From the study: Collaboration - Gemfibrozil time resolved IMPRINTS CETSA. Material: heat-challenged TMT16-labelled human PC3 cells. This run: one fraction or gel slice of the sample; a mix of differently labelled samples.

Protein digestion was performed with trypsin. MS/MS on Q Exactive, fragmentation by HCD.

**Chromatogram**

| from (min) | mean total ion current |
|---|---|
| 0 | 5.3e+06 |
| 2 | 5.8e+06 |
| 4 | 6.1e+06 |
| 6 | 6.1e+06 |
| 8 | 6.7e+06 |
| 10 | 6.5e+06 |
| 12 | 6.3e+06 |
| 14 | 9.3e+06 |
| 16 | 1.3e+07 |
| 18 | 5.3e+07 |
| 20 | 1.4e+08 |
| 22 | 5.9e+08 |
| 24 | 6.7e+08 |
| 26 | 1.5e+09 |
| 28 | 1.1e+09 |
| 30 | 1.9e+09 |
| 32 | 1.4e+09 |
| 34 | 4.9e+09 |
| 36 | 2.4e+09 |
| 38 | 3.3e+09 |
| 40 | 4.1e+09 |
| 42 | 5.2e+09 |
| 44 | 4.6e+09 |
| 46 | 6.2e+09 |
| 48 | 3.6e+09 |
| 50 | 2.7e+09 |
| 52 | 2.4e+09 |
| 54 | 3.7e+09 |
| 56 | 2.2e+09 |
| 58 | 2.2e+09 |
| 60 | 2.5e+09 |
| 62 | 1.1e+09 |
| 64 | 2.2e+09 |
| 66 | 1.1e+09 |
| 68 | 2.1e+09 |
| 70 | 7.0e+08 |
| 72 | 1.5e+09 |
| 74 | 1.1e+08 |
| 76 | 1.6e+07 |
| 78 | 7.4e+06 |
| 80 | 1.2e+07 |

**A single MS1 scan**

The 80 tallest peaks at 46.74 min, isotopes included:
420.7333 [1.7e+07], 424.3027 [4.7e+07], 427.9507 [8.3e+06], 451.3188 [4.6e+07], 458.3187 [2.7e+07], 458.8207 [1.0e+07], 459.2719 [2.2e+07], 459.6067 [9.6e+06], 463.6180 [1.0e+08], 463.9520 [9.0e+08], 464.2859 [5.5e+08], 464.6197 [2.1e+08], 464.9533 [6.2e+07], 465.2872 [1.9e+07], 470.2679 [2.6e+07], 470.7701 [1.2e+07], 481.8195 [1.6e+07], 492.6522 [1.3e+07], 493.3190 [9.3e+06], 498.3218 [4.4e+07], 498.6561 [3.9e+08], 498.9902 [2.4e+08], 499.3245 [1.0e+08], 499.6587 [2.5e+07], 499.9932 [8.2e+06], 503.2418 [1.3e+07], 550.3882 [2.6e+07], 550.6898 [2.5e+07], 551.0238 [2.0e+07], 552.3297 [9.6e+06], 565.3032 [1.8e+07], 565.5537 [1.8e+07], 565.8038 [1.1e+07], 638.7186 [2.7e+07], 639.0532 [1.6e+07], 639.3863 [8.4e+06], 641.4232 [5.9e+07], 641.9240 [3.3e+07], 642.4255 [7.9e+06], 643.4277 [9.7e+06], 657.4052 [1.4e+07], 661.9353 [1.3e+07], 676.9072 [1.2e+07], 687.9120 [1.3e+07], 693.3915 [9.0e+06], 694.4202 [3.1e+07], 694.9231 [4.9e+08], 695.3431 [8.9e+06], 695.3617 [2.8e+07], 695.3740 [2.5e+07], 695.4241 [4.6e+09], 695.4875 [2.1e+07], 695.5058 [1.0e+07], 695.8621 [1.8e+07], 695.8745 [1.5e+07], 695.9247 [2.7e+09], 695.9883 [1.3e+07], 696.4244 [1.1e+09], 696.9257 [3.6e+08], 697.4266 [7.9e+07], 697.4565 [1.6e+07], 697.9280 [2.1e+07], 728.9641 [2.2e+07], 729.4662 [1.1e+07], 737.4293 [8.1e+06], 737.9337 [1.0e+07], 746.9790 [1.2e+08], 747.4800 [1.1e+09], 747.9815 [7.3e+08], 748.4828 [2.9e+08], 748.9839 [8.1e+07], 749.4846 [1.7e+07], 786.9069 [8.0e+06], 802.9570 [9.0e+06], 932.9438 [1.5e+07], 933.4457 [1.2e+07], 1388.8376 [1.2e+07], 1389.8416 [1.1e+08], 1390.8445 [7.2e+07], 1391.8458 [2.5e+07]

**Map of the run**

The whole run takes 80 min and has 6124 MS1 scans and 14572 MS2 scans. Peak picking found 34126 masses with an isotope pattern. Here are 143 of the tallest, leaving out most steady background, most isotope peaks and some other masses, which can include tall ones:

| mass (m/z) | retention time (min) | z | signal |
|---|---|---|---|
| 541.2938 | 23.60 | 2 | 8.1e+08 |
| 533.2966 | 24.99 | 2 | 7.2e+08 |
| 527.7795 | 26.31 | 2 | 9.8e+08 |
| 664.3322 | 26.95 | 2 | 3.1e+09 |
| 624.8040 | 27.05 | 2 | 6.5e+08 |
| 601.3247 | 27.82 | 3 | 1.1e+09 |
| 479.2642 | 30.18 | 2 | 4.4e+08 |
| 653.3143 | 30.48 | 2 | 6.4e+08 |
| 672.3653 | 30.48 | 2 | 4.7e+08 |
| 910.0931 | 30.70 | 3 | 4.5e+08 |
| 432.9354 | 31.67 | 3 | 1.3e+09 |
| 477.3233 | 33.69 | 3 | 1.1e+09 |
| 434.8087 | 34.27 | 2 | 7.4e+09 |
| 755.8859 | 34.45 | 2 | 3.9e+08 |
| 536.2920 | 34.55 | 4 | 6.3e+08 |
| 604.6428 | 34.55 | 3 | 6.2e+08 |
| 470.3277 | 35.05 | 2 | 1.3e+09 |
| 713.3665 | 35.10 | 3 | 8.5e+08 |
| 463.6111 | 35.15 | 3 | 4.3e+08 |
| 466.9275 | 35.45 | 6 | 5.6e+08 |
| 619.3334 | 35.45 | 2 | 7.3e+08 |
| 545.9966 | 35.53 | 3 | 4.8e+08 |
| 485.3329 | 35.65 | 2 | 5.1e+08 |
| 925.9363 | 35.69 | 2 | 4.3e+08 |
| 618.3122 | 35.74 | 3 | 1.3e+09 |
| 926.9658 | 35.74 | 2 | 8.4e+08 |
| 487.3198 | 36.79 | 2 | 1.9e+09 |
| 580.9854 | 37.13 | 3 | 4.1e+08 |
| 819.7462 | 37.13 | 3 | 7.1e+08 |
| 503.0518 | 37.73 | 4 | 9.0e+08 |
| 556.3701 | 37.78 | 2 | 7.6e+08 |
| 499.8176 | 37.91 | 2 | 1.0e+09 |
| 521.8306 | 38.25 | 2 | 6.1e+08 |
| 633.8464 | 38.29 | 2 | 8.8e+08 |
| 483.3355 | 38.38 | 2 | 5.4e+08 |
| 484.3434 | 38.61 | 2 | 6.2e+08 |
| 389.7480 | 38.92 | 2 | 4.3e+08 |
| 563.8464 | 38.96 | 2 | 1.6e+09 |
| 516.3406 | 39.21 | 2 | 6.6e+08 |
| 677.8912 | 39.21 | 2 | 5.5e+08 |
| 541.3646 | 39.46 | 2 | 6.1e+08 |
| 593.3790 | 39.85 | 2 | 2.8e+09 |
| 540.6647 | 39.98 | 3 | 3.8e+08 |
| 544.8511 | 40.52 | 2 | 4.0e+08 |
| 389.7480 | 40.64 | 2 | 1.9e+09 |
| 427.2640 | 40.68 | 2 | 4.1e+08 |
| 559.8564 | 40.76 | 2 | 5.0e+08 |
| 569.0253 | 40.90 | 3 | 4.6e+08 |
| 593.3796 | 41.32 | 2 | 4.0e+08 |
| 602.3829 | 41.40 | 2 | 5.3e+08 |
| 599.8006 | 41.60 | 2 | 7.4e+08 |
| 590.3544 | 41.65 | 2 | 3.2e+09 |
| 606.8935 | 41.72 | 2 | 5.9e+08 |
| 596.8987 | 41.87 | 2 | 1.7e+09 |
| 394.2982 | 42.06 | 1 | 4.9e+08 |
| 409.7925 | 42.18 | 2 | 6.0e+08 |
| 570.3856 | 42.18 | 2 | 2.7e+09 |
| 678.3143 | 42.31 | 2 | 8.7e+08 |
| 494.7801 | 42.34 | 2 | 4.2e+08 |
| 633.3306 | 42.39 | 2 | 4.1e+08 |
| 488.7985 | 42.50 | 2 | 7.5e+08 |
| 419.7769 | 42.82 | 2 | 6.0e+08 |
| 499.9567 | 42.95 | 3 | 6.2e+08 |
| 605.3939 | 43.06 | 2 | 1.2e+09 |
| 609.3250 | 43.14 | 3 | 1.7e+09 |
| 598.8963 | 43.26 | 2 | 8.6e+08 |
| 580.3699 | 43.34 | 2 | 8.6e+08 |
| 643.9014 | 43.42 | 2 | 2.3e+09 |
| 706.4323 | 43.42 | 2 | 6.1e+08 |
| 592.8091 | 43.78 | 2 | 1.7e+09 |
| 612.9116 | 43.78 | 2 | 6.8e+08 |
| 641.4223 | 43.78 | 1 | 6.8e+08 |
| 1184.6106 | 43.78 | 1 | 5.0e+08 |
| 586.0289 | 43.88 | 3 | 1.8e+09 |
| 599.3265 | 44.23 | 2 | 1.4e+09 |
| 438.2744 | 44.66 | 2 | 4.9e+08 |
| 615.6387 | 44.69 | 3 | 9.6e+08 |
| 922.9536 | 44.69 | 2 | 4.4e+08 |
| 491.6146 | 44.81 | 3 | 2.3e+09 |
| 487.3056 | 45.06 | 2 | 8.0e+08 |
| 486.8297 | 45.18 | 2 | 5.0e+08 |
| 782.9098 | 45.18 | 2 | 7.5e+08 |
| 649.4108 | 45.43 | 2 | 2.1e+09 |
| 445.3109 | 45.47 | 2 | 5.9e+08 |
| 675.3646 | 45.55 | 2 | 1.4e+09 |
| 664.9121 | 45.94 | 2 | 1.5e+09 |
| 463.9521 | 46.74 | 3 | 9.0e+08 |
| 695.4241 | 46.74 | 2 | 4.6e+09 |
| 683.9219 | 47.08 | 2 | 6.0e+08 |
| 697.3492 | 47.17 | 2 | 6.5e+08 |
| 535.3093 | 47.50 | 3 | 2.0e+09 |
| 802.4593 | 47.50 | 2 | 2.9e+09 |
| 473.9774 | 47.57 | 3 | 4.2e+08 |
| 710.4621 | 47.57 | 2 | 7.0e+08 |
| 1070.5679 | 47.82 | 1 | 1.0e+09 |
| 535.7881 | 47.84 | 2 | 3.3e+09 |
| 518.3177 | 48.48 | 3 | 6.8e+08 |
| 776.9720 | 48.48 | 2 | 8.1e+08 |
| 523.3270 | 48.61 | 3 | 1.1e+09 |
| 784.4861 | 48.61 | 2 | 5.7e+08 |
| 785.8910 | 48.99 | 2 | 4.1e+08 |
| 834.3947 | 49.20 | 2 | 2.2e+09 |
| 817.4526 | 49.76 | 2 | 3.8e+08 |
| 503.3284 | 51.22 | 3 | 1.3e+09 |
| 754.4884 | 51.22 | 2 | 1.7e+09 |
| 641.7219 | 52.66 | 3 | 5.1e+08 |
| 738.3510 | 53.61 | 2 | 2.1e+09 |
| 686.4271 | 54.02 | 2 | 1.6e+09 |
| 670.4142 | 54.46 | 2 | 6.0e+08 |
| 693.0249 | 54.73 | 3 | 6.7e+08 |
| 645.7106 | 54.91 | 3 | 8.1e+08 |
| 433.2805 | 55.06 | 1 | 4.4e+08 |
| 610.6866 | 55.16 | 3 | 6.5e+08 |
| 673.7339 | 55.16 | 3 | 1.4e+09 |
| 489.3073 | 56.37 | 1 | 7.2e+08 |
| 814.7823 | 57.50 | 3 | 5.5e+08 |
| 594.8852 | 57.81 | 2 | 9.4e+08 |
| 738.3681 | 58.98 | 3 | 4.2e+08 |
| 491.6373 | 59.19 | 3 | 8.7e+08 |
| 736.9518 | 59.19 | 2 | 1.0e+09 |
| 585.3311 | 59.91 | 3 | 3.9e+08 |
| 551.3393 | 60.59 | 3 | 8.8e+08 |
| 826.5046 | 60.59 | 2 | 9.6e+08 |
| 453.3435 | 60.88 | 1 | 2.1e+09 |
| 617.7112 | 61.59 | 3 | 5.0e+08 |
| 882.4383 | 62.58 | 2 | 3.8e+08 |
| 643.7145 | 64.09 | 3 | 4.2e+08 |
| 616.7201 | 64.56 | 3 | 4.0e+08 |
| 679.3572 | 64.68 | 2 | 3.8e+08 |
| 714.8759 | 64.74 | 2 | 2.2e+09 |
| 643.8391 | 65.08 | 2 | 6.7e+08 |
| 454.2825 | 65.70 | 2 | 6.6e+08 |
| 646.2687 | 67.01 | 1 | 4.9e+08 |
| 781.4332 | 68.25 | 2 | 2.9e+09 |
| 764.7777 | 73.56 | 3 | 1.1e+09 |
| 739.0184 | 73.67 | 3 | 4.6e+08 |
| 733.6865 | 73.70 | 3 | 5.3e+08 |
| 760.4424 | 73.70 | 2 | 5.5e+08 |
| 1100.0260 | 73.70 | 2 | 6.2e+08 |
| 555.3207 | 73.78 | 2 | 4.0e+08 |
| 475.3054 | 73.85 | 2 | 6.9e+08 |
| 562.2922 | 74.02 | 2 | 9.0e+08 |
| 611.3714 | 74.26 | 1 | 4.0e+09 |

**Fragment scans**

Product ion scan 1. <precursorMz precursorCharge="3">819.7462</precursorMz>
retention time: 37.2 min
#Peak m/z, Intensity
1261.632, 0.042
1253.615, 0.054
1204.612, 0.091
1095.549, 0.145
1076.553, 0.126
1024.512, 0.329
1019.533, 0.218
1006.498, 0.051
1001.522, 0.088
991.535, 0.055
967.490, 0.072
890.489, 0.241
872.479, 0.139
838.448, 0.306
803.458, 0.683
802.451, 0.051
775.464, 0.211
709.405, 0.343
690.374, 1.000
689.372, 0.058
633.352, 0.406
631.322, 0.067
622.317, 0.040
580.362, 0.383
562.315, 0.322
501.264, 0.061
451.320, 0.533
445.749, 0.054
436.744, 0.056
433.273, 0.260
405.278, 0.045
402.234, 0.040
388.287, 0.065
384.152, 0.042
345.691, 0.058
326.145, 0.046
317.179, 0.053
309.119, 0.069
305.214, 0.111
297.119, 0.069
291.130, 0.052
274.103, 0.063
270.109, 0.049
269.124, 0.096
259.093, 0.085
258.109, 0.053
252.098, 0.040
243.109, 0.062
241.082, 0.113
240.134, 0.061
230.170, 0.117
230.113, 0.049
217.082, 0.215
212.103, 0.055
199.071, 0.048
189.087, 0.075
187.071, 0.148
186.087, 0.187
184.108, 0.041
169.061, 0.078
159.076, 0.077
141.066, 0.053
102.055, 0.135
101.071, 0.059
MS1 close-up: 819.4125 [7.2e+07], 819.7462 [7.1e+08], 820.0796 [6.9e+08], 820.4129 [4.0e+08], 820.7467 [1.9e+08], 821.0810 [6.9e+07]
Match: [TMTpro]-QEAGISEGQGTAGEEEEK[TMTpro]
Probability: 99%
Also possible: none
From: Density-regulated protein (DENR, O43583)
Interpreted peaks: imm Q 101.071, imm E 102.055, internal GT-H2O 141.066, internal GT 159.076, internal EG-H2O 169.061, internal GQ 186.087, internal EG 187.071, internal SE-CO 189.087, internal SE-H2O 199.071, internal GTA-H2O 212.103, internal SE 217.082, internal GTA 230.113, internal EE-H2O 241.082, internal GQG 243.109, internal EAG 258.109, internal EE 259.093, internal SEG 274.103, cleaved tag 305.214, a1 405.278, b1 433.273, y1 451.320, b2 562.315, y2 580.362, b3 633.352, b4 690.374, y3 709.405, a5 775.464, b5 803.458, y4 838.448, b6-H2O 872.479, b6 890.489, y5 967.490, a7 991.535, b7-H2O 1001.522, y6-H2O 1006.498, b7 1019.533, y6 1024.512, b8 1076.553, y7 1095.549, b9 1204.612, y9 1253.615, b10 1261.632

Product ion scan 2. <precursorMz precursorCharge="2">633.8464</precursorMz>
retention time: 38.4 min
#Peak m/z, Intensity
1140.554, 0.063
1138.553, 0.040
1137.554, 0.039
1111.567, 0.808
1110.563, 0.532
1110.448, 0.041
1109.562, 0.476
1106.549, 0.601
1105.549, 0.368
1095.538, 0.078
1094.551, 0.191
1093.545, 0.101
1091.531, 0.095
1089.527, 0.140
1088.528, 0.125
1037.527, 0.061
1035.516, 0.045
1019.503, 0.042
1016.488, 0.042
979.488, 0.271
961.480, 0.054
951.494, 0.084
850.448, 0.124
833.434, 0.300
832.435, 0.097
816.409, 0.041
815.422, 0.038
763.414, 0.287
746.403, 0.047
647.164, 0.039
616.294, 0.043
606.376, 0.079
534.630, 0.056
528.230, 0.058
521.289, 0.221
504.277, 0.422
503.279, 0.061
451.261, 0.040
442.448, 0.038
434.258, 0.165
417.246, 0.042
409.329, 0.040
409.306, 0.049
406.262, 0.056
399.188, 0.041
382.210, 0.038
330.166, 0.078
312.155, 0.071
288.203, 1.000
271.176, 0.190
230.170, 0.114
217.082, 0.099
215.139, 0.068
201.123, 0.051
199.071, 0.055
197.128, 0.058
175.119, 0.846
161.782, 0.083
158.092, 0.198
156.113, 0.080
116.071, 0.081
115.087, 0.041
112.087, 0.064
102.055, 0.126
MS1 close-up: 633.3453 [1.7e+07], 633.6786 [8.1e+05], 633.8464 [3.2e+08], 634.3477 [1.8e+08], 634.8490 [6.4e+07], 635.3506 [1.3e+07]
Match: [TMTpro]-ESIESEIR
Probability: 99%
Also possible: none
From: Transitional endoplasmic reticulum ATPase (VCP, P55072)
Interpreted peaks: imm E 102.055, imm R-NH3 112.087, y1-NH3 158.092, y1 175.119, internal ES-H2O 199.071, internal SI 201.123, internal ES 217.082, y2-NH3 271.176, y2 288.203, internal SIE-H2O 312.155, internal SIE 330.166, a1 406.262, y3 417.246, b1 434.258, b2-H2O 503.279, y4 504.277, b2 521.289, a3 606.376, y5-NH3 616.294, y6 746.403, b4 763.414, y7-H2O 815.422, y7-NH3 816.409, b5-H2O 832.435, y7 833.434, b5 850.448, a6 951.494, b6-H2O 961.480, b6 979.488

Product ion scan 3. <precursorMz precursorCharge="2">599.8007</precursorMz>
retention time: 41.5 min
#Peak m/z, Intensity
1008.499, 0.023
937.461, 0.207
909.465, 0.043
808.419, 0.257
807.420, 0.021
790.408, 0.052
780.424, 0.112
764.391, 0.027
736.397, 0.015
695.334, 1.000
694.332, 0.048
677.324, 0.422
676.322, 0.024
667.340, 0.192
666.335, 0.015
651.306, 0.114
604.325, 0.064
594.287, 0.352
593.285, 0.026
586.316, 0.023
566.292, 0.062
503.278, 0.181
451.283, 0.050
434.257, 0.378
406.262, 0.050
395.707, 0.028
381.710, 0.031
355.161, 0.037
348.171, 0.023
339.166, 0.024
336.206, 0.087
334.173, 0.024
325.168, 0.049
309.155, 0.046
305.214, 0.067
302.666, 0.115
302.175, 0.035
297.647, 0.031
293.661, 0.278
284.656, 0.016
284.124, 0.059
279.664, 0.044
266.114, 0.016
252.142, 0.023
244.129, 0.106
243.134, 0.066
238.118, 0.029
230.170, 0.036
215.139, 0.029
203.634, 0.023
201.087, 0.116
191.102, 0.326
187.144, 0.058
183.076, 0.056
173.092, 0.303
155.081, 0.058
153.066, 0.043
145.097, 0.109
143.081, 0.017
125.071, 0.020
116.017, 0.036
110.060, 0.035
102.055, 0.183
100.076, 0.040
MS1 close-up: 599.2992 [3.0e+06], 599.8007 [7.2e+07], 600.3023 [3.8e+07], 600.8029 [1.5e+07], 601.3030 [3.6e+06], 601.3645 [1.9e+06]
Match: [TMTpro]-EC[Carbamidomethyl]TIEATA
Probability: 98%
Also possible: none
From: CCHC-type zinc finger nucleic acid binding protein (CNBP, P62633)
Interpreted peaks: imm E 102.055, y2-H2O 173.092, internal EA-H2O 183.076, internal TI-CO 187.144, y2 191.102, internal EA 201.087, internal TI 215.139, internal IE 243.134, y3-H2O 244.129, cleaved tag 305.214, a1 406.262, b1 434.257, a2 566.292, b2 594.287, a3 667.340, b3-H2O 677.324, b3 695.334, a4 780.424, b4-H2O 790.408, b4 808.419, a5 909.465, b5 937.461, b6 1008.499

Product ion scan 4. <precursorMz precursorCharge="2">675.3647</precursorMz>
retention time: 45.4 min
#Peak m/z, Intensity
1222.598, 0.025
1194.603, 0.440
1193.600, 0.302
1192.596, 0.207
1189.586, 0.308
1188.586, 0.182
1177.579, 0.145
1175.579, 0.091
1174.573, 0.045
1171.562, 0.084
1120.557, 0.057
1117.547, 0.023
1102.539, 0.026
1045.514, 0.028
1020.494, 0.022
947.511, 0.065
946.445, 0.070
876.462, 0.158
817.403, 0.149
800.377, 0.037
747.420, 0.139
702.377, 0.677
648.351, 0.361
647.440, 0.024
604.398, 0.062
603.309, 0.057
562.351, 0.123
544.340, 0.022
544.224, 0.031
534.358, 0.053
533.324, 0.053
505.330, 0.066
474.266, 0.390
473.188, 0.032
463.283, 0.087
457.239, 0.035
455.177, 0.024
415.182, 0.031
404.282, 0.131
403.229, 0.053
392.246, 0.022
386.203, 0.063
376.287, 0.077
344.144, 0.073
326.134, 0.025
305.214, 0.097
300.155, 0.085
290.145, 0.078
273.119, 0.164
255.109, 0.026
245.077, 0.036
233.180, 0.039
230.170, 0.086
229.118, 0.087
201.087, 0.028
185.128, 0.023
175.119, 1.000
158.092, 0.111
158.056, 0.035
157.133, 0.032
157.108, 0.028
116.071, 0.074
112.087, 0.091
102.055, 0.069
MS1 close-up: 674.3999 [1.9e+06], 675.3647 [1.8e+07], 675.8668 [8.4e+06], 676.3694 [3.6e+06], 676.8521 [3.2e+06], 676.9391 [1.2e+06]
Match: [TMTpro]-VEDVEALDR
Probability: 99%
Also possible: none
From: Glycogen phosphorylase, brain form (PYGB, P11216)
Interpreted peaks: imm E 102.055, imm R-NH3 112.087, y1-H2O 157.108, internal AL-CO 157.133, y1-NH3 158.092, y1 175.119, internal AL 185.128, internal EA 201.087, internal VE 229.118, internal ED 245.077, y2-NH3 273.119, y2 290.145, internal VEA 300.155, cleaved tag 305.214, internal EDV-H2O 326.134, internal EDV 344.144, a1 376.287, y3-NH3 386.203, y3 403.229, b1 404.282, internal DVEA 415.182, y4-NH3 457.239, internal EDVE 473.188, y4 474.266, a2 505.330, b2 533.324, y5 603.309, b3 648.351, y6 702.377, b4 747.420, y7-NH3 800.377, y7 817.403, b5 876.462, y8 946.445

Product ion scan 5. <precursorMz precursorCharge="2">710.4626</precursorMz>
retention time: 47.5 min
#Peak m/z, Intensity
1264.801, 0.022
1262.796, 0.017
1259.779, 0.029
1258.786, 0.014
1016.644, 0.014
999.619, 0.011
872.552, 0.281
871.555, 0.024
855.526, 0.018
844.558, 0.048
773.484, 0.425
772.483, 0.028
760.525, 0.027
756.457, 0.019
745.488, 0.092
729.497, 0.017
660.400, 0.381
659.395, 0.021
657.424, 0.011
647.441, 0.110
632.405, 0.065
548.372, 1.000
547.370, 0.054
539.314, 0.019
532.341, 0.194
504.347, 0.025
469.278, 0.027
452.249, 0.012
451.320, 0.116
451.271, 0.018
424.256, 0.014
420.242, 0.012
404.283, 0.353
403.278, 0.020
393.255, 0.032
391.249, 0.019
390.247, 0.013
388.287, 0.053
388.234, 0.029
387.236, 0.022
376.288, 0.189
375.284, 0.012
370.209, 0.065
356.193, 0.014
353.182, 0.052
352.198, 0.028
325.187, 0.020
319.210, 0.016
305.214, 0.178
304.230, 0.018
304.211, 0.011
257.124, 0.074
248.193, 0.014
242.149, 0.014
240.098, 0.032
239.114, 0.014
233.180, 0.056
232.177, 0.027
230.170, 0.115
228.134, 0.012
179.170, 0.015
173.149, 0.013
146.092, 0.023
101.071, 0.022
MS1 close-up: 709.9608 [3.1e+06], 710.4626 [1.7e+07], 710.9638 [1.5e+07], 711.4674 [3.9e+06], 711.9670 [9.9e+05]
Match: [TMTpro]-VQQLVPK[TMTpro]
Probability: 99%
Also possible: none
From: Alpha-actinin-4 (ACTN4, O43707)
Interpreted peaks: imm Q 101.071, internal QL 242.149, internal QQ 257.124, cleaved tag 305.214, internal QQL 370.209, a1 376.288, b1 404.283, y1 451.320, internal QQLV 469.278, a2 504.347, b2 532.341, y2 548.372, a3 632.405, y3 647.441, b3 660.400, a4 745.488, b4-NH3 756.457, y4 760.525, b4 773.484, a5 844.558, b5-NH3 855.526, y5-NH3 871.555, b5 872.552, y6-NH3 999.619, y6 1016.644

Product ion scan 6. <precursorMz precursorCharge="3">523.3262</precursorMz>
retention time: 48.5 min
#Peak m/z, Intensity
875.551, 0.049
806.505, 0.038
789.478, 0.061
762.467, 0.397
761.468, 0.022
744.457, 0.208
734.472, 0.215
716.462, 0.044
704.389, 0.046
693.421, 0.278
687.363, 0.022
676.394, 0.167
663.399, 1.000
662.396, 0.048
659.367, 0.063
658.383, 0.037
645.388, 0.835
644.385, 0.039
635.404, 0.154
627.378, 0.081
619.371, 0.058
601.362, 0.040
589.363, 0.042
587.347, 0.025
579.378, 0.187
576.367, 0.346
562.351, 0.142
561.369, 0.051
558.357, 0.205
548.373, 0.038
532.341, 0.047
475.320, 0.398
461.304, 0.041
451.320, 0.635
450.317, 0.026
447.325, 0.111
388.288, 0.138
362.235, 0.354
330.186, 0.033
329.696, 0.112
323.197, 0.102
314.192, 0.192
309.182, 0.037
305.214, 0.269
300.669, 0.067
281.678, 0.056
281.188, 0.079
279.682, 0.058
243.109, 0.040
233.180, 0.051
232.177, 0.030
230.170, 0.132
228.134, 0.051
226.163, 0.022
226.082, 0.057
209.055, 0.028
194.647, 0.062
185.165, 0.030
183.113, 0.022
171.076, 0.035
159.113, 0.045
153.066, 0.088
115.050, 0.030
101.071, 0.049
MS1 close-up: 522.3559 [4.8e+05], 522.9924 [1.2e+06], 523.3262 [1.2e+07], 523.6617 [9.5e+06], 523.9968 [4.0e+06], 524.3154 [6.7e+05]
Match: [TMTpro]-GLTSVINQK[TMTpro]
Probability: 99%
Also possible: none
From: L-lactate dehydrogenase B chain (LDHB, P07195)
Interpreted peaks: imm Q 101.071, y1++ 226.163, internal IN 228.134, internal NQ 243.109, y2-NH3++ 281.678, cleaved tag 305.214, b1 362.235, a2 447.325, y1 451.320, b2 475.320, a3 548.373, b3-H2O 558.357, y2-H2O 561.369, y2-NH3 562.351, b3 576.367, y2 579.378, a4 635.404, b4-H2O 645.388, b4 663.399, y3-NH3 676.394, y3 693.421, a5 734.472, b5-H2O 744.457, b5 762.467, y4-NH3 789.478, y4 806.505, b6 875.551

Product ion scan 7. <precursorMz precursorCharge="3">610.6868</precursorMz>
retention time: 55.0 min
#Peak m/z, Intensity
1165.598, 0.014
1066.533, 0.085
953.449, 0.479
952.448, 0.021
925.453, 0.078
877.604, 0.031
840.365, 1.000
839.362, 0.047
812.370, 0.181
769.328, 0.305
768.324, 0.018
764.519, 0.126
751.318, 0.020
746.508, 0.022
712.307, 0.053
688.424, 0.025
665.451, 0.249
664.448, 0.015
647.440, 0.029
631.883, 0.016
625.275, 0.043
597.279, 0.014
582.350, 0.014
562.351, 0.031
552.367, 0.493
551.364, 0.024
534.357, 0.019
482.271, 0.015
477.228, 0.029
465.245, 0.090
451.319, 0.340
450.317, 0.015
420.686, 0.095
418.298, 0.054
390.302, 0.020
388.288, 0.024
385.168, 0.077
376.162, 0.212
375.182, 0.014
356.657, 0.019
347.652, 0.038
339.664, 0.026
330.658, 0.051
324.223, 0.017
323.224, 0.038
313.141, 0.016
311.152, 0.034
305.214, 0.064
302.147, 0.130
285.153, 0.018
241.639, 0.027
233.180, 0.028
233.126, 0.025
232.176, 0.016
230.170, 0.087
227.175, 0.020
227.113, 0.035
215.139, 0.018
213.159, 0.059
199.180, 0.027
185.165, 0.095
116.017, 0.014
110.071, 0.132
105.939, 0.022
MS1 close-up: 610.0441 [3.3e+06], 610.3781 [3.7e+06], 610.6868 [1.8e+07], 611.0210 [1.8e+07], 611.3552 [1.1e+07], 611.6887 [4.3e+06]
Match: [TMTpro]-C[Carbamidomethyl]C[Carbamidomethyl]SGAIIVLTK[TMTpro]
Probability: 99%
Also possible: none
From: Pyruvate kinase PKM (PKM, P14618)
Interpreted peaks: internal IV-CO 185.165, internal II-CO 199.180, internal IV 213.159, internal LT 215.139, internal II 227.175, cleaved tag 305.214, y3-H2O++ 324.223, y1 451.319, b1 465.245, y2-H2O 534.357, y8-NH3++ 551.364, y2 552.367, a2 597.279, b2 625.275, y3-H2O 647.440, y3 665.451, b3 712.307, y4-H2O 746.508, b4-H2O 751.318, y4 764.519, b4 769.328, a5 812.370, b5 840.365, y5 877.604, a6 925.453, b6 953.449, b7 1066.533, b8 1165.598

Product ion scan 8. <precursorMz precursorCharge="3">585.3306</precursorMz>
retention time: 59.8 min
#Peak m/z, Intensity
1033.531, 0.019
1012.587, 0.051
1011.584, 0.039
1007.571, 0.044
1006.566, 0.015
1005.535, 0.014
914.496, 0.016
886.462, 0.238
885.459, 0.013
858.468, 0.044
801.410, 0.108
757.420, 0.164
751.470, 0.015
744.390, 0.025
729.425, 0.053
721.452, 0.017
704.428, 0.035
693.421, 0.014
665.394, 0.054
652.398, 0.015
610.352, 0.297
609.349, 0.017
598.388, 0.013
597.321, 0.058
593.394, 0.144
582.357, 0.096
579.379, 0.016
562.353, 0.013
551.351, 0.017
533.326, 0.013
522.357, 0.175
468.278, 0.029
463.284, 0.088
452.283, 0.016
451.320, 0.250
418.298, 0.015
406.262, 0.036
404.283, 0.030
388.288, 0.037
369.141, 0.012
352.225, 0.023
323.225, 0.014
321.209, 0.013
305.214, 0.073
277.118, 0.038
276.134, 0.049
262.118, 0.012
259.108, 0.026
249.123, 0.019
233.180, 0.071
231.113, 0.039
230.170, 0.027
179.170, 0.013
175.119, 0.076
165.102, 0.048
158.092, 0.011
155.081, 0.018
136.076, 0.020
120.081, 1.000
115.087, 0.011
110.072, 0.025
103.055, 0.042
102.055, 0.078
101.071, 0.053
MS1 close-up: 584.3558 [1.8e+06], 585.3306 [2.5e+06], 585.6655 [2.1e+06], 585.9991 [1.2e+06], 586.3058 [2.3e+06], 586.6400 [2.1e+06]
Match: [TMTpro]-TGFFEFQAAK[TMTpro]
Probability: 99%
Also possible: none
From: Leucine--tRNA ligase, cytoplasmic (LARS1, Q9P2J5)
Interpreted peaks: imm Q 101.071, imm E 102.055, imm F 120.081, internal FE-CO 249.123, internal FE-H2O 259.108, internal FQ 276.134, internal FE 277.118, cleaved tag 305.214, b1 406.262, y1 451.320, b2 463.284, y2 522.357, a3 582.357, y3 593.394, b3 610.352, y4-NH3 704.428, y4 721.452, a4 729.425, b4 757.420, a5 858.468, b5 886.462, a6 1005.535, b6 1033.531

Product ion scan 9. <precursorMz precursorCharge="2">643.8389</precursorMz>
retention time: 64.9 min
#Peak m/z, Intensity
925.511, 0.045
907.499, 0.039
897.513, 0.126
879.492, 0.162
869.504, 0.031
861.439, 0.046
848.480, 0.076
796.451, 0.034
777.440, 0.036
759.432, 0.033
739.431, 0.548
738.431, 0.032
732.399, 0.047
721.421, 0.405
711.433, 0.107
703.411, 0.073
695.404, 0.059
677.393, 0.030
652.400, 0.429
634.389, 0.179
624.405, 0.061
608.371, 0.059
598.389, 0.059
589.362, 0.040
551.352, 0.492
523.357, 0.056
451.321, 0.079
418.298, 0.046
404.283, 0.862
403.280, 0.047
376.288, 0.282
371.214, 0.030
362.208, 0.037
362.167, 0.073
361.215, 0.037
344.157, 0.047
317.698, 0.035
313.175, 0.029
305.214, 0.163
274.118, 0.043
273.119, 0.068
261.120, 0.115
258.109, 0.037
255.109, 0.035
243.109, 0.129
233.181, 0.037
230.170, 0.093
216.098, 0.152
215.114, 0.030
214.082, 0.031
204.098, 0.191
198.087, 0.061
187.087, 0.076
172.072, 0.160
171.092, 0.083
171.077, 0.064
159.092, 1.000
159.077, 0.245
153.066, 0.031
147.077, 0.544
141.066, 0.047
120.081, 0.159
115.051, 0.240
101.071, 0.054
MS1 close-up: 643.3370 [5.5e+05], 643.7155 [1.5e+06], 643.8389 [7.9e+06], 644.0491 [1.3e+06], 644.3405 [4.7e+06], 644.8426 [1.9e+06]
Match: [TMTpro]-VFTSWTGGGA
Probability: 99%
Also possible: none
From: Protease 1 (P15636, Achromobacter lyticus), a common contaminant
Interpreted peaks: internal GG 115.051, imm F 120.081, internal TG-H2O 141.066, y2 147.077, internal TG 159.077, imm W 159.092, internal GGG 172.072, internal TGG-H2O 198.087, y3 204.098, internal TGG 216.098, y4-H2O 243.109, y4 261.120, internal TGGG 273.119, internal SW 274.118, cleaved tag 305.214, y5-H2O 344.157, y5 362.167, a1 376.288, b1 404.283, a2 523.357, b2 551.352, a3 624.405, b3-H2O 634.389, b3 652.400, a4 711.433, b4-H2O 721.421, b4 739.431, a5 897.513, b5-H2O 907.499, b5 925.511

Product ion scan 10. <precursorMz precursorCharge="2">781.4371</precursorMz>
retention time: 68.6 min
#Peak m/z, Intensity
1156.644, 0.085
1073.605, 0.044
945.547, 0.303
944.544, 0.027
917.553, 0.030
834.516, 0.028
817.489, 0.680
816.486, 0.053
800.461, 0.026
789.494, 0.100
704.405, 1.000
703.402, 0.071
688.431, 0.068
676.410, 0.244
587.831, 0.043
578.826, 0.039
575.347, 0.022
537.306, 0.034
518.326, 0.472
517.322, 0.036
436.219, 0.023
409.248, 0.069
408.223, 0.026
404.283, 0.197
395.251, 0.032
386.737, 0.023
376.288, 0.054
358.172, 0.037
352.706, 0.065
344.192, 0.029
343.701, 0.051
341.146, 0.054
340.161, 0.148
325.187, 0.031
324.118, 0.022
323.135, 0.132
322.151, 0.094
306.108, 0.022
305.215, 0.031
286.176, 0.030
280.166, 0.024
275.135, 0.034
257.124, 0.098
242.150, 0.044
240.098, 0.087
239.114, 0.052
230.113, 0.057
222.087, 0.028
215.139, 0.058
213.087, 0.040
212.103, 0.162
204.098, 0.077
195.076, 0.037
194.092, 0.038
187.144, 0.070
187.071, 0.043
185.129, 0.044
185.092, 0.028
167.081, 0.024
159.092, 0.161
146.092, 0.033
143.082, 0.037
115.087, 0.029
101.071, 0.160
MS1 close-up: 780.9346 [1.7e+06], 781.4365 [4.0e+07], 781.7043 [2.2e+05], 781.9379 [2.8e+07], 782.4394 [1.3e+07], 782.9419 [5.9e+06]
Match: [TMTpro]-VNWIQQTIAAN
Probability: 99%
Also possible: none
From: Trypsin (P00761, Sus scrofa), a common contaminant
Interpreted peaks: imm Q 101.071, internal AA-CO 115.087, internal AA 143.082, imm W 159.092, internal IA 185.129, y2-NH3 187.071, internal TI-CO 187.144, y2 204.098, internal QT-H2O 212.103, internal TI 215.139, internal QT 230.113, internal IQ 242.150, y3-H2O 257.124, y3 275.135, internal TIA 286.176, cleaved tag 305.215, internal QQT-H2O 340.161, internal QQT 358.172, a1 376.288, b1 404.283, b2 518.326, a3 676.410, b3 704.405, a4 789.494, b4-NH3 800.461, b4 817.489, a5 917.553, b5 945.547, b6 1073.605, b7-H2O 1156.644

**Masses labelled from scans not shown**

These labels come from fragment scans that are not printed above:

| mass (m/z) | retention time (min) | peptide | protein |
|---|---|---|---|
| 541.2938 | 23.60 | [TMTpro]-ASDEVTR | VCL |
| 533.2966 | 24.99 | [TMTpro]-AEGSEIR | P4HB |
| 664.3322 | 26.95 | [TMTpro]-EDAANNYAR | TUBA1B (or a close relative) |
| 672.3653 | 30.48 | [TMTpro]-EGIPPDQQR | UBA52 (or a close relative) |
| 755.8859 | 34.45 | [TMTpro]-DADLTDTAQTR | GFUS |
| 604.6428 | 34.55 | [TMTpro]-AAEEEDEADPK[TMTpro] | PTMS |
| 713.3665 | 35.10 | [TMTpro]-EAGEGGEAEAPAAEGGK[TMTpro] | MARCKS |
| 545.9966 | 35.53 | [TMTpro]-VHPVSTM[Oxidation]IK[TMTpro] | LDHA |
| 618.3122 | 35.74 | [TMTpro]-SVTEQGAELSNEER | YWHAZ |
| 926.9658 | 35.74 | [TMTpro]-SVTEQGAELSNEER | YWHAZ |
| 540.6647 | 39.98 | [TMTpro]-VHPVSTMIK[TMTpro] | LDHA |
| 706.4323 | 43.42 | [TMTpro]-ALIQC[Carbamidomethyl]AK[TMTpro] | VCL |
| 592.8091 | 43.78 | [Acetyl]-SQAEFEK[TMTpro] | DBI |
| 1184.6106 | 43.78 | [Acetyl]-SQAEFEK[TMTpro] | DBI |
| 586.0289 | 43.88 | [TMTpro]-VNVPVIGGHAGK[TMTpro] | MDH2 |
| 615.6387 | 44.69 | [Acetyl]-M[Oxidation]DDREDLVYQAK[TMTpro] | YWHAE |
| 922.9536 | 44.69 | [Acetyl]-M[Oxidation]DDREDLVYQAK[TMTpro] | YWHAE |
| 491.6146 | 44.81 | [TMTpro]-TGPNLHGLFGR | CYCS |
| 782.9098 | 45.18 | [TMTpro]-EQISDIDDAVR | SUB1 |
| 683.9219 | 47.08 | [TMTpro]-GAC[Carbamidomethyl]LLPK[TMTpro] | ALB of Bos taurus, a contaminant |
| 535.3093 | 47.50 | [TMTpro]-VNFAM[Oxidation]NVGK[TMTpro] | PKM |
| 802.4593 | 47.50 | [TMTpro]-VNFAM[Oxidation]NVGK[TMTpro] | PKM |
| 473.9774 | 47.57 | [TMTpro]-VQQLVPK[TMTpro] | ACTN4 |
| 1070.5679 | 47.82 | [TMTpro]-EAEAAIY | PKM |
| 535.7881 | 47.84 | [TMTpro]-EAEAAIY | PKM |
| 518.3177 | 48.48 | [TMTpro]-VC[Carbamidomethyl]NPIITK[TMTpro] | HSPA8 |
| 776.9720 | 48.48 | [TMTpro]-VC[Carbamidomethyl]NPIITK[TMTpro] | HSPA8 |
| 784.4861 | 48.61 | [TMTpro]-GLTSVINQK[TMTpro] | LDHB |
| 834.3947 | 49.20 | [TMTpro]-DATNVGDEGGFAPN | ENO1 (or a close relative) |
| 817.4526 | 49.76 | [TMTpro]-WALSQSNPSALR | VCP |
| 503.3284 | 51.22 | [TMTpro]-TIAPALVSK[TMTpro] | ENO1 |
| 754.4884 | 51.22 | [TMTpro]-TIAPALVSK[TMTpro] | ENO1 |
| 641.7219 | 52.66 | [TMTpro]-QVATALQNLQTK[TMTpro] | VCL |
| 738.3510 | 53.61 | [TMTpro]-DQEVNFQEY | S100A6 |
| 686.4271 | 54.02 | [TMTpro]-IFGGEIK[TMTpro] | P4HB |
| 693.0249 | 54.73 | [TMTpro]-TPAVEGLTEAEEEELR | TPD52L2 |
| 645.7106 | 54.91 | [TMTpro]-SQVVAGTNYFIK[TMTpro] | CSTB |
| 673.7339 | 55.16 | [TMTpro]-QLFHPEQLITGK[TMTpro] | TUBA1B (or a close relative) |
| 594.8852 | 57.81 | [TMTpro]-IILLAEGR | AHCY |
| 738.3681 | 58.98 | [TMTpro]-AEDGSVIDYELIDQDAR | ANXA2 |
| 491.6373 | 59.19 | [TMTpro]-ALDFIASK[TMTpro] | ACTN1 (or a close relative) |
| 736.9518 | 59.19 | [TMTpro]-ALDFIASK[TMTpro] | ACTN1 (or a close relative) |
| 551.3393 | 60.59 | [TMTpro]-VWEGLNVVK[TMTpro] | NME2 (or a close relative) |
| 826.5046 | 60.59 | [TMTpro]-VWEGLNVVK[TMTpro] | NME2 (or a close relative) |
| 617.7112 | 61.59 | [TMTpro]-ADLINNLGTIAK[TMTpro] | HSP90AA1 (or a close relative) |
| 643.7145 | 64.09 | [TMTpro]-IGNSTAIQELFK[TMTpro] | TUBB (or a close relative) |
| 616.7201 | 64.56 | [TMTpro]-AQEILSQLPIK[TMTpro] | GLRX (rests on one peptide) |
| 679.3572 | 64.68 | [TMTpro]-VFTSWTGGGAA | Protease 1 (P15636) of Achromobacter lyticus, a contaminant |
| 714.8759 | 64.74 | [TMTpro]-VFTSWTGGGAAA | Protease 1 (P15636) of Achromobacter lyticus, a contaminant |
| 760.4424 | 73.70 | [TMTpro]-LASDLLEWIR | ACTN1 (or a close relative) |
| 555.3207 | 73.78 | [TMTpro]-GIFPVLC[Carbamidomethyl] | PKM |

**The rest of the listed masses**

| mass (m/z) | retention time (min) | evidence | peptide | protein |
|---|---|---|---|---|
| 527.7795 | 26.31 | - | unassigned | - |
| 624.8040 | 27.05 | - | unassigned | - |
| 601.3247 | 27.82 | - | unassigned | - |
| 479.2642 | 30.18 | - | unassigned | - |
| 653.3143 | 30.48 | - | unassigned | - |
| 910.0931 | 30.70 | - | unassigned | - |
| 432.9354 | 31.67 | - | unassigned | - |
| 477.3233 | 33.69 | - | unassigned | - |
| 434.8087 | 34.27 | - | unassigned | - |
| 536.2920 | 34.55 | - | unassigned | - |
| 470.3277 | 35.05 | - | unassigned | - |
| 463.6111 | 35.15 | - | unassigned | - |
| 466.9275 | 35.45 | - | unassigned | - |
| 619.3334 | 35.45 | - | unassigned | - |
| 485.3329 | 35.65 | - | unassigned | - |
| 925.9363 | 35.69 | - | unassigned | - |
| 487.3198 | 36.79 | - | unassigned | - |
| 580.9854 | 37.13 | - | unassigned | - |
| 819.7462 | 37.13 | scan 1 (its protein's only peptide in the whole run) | [TMTpro]-QEAGISEGQGTAGEEEEK[TMTpro] | DENR (rests on one peptide) |
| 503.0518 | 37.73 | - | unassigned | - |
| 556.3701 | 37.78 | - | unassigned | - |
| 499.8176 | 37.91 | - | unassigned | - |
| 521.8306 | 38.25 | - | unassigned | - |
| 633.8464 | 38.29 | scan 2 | [TMTpro]-ESIESEIR | VCP |
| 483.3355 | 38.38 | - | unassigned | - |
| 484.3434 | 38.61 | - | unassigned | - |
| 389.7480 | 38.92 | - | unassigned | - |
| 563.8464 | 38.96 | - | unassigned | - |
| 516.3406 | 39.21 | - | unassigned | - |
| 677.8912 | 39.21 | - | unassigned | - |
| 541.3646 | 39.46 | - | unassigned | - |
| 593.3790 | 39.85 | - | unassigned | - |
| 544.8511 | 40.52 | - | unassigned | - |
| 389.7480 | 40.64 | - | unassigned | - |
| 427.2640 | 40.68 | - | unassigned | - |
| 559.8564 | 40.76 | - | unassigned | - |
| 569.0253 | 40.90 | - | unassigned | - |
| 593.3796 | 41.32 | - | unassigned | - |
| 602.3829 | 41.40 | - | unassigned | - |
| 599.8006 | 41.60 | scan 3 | [TMTpro]-EC[Carbamidomethyl]TIEATA | CNBP |
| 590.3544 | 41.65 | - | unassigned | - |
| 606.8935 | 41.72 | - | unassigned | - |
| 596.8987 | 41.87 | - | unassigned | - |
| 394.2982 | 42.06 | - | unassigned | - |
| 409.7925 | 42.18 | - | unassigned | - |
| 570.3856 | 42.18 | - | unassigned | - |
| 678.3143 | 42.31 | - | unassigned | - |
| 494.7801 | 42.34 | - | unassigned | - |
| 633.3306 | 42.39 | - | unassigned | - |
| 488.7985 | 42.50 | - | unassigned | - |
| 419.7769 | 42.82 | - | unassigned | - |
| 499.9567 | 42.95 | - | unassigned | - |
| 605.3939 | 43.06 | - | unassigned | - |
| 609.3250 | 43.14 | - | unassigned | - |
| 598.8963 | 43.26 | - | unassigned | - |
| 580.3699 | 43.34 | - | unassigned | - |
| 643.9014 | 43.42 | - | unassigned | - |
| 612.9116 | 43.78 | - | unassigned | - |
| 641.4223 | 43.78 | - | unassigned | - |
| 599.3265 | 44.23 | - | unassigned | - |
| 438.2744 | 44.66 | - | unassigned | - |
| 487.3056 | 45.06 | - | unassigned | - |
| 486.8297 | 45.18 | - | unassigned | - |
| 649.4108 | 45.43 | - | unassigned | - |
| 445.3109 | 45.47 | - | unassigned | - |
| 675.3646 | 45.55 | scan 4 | [TMTpro]-VEDVEALDR | PYGB |
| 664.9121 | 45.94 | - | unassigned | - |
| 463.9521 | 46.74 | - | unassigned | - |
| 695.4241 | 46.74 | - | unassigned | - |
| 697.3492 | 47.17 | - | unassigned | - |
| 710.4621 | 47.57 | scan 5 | [TMTpro]-VQQLVPK[TMTpro] | ACTN4 |
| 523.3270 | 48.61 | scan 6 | [TMTpro]-GLTSVINQK[TMTpro] | LDHB |
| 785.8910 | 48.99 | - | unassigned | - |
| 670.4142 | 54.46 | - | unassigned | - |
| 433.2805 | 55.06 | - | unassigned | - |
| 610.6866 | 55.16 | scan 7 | [TMTpro]-C[Carbamidomethyl]C[Carbamidomethyl]SGAIIVLTK[TMTpro] | PKM |
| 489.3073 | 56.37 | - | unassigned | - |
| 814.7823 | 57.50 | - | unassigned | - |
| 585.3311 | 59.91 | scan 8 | [TMTpro]-TGFFEFQAAK[TMTpro] | LARS1 |
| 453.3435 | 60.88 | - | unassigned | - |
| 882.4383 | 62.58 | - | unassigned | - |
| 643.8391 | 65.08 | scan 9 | [TMTpro]-VFTSWTGGGA | Protease 1 (P15636) of Achromobacter lyticus, a contaminant |
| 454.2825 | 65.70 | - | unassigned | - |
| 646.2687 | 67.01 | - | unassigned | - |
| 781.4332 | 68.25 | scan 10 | [TMTpro]-VNWIQQTIAAN | Trypsin (P00761) of Sus scrofa, a contaminant |
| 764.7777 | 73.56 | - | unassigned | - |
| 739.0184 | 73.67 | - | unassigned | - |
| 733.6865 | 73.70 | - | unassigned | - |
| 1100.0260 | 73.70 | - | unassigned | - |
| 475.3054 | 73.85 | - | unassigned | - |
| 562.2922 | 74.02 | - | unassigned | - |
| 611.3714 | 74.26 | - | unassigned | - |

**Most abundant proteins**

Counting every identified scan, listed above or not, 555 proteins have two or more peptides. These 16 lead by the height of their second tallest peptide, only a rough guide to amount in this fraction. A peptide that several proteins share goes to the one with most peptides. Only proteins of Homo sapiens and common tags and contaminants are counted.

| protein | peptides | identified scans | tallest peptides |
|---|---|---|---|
| Pyruvate kinase PKM (PKM, P14618) | 27 | 58 | 3.3e+09 2.9e+09 6.5e+08 |
| Alpha-enolase (ENO1, P06733) | 14 | 40 | 2.2e+09 1.7e+09 2.4e+08 |
| Tubulin alpha-1B chain (TUBA1B, P68363) (or a close relative) | 13 | 35 | 3.1e+09 1.4e+09 7.6e+07 |
| Heat shock cognate 71 kDa protein (HSPA8, P11142) | 10 | 22 | 2.1e+09 8.1e+08 1.5e+08 |
| Protein disulfide-isomerase (P4HB, P07237) | 7 | 12 | 1.6e+09 7.2e+08 1.9e+08 |
| Protease 1 (P15636, Achromobacter lyticus), a common contaminant | 15 | 27 | 2.2e+09 6.7e+08 3.8e+08 |
| Vinculin (VCL, P18206) | 19 | 35 | 8.1e+08 6.1e+08 5.1e+08 |
| Alpha-actinin-1 (ACTN1, P12814) | 18 | 32 | 1.0e+09 5.5e+08 1.4e+08 |
| Glyceraldehyde-3-phosphate dehydrogenase (GAPDH, P04406) | 19 | 49 | 5.7e+08 3.8e+08 2.7e+08 |
| Transitional endoplasmic reticulum ATPase (VCP, P55072) | 9 | 15 | 8.8e+08 3.8e+08 3.1e+08 |
| 14-3-3 protein zeta/delta (YWHAZ, P63104) | 10 | 26 | 1.3e+09 3.7e+08 3.7e+07 |
| Glycogen phosphorylase, brain form (PYGB, P11216) | 15 | 29 | 1.4e+09 3.4e+08 3.2e+08 |
| Cytochrome c (CYCS, P99999) | 2 | 11 | 2.3e+09 3.4e+08 |
| Translation machinery-associated protein 7 (TMA7, Q9Y2S6) | 2 | 7 | 3.3e+08 3.0e+08 |
| Albumin (ALB, P02769, Bos taurus), a common contaminant | 14 | 24 | 6.0e+08 2.0e+08 1.1e+08 |
| Retinaldehyde dehydrogenase 3 (ALDH1A3, P47895) | 10 | 22 | 4.1e+08 2.0e+08 1.3e+08 |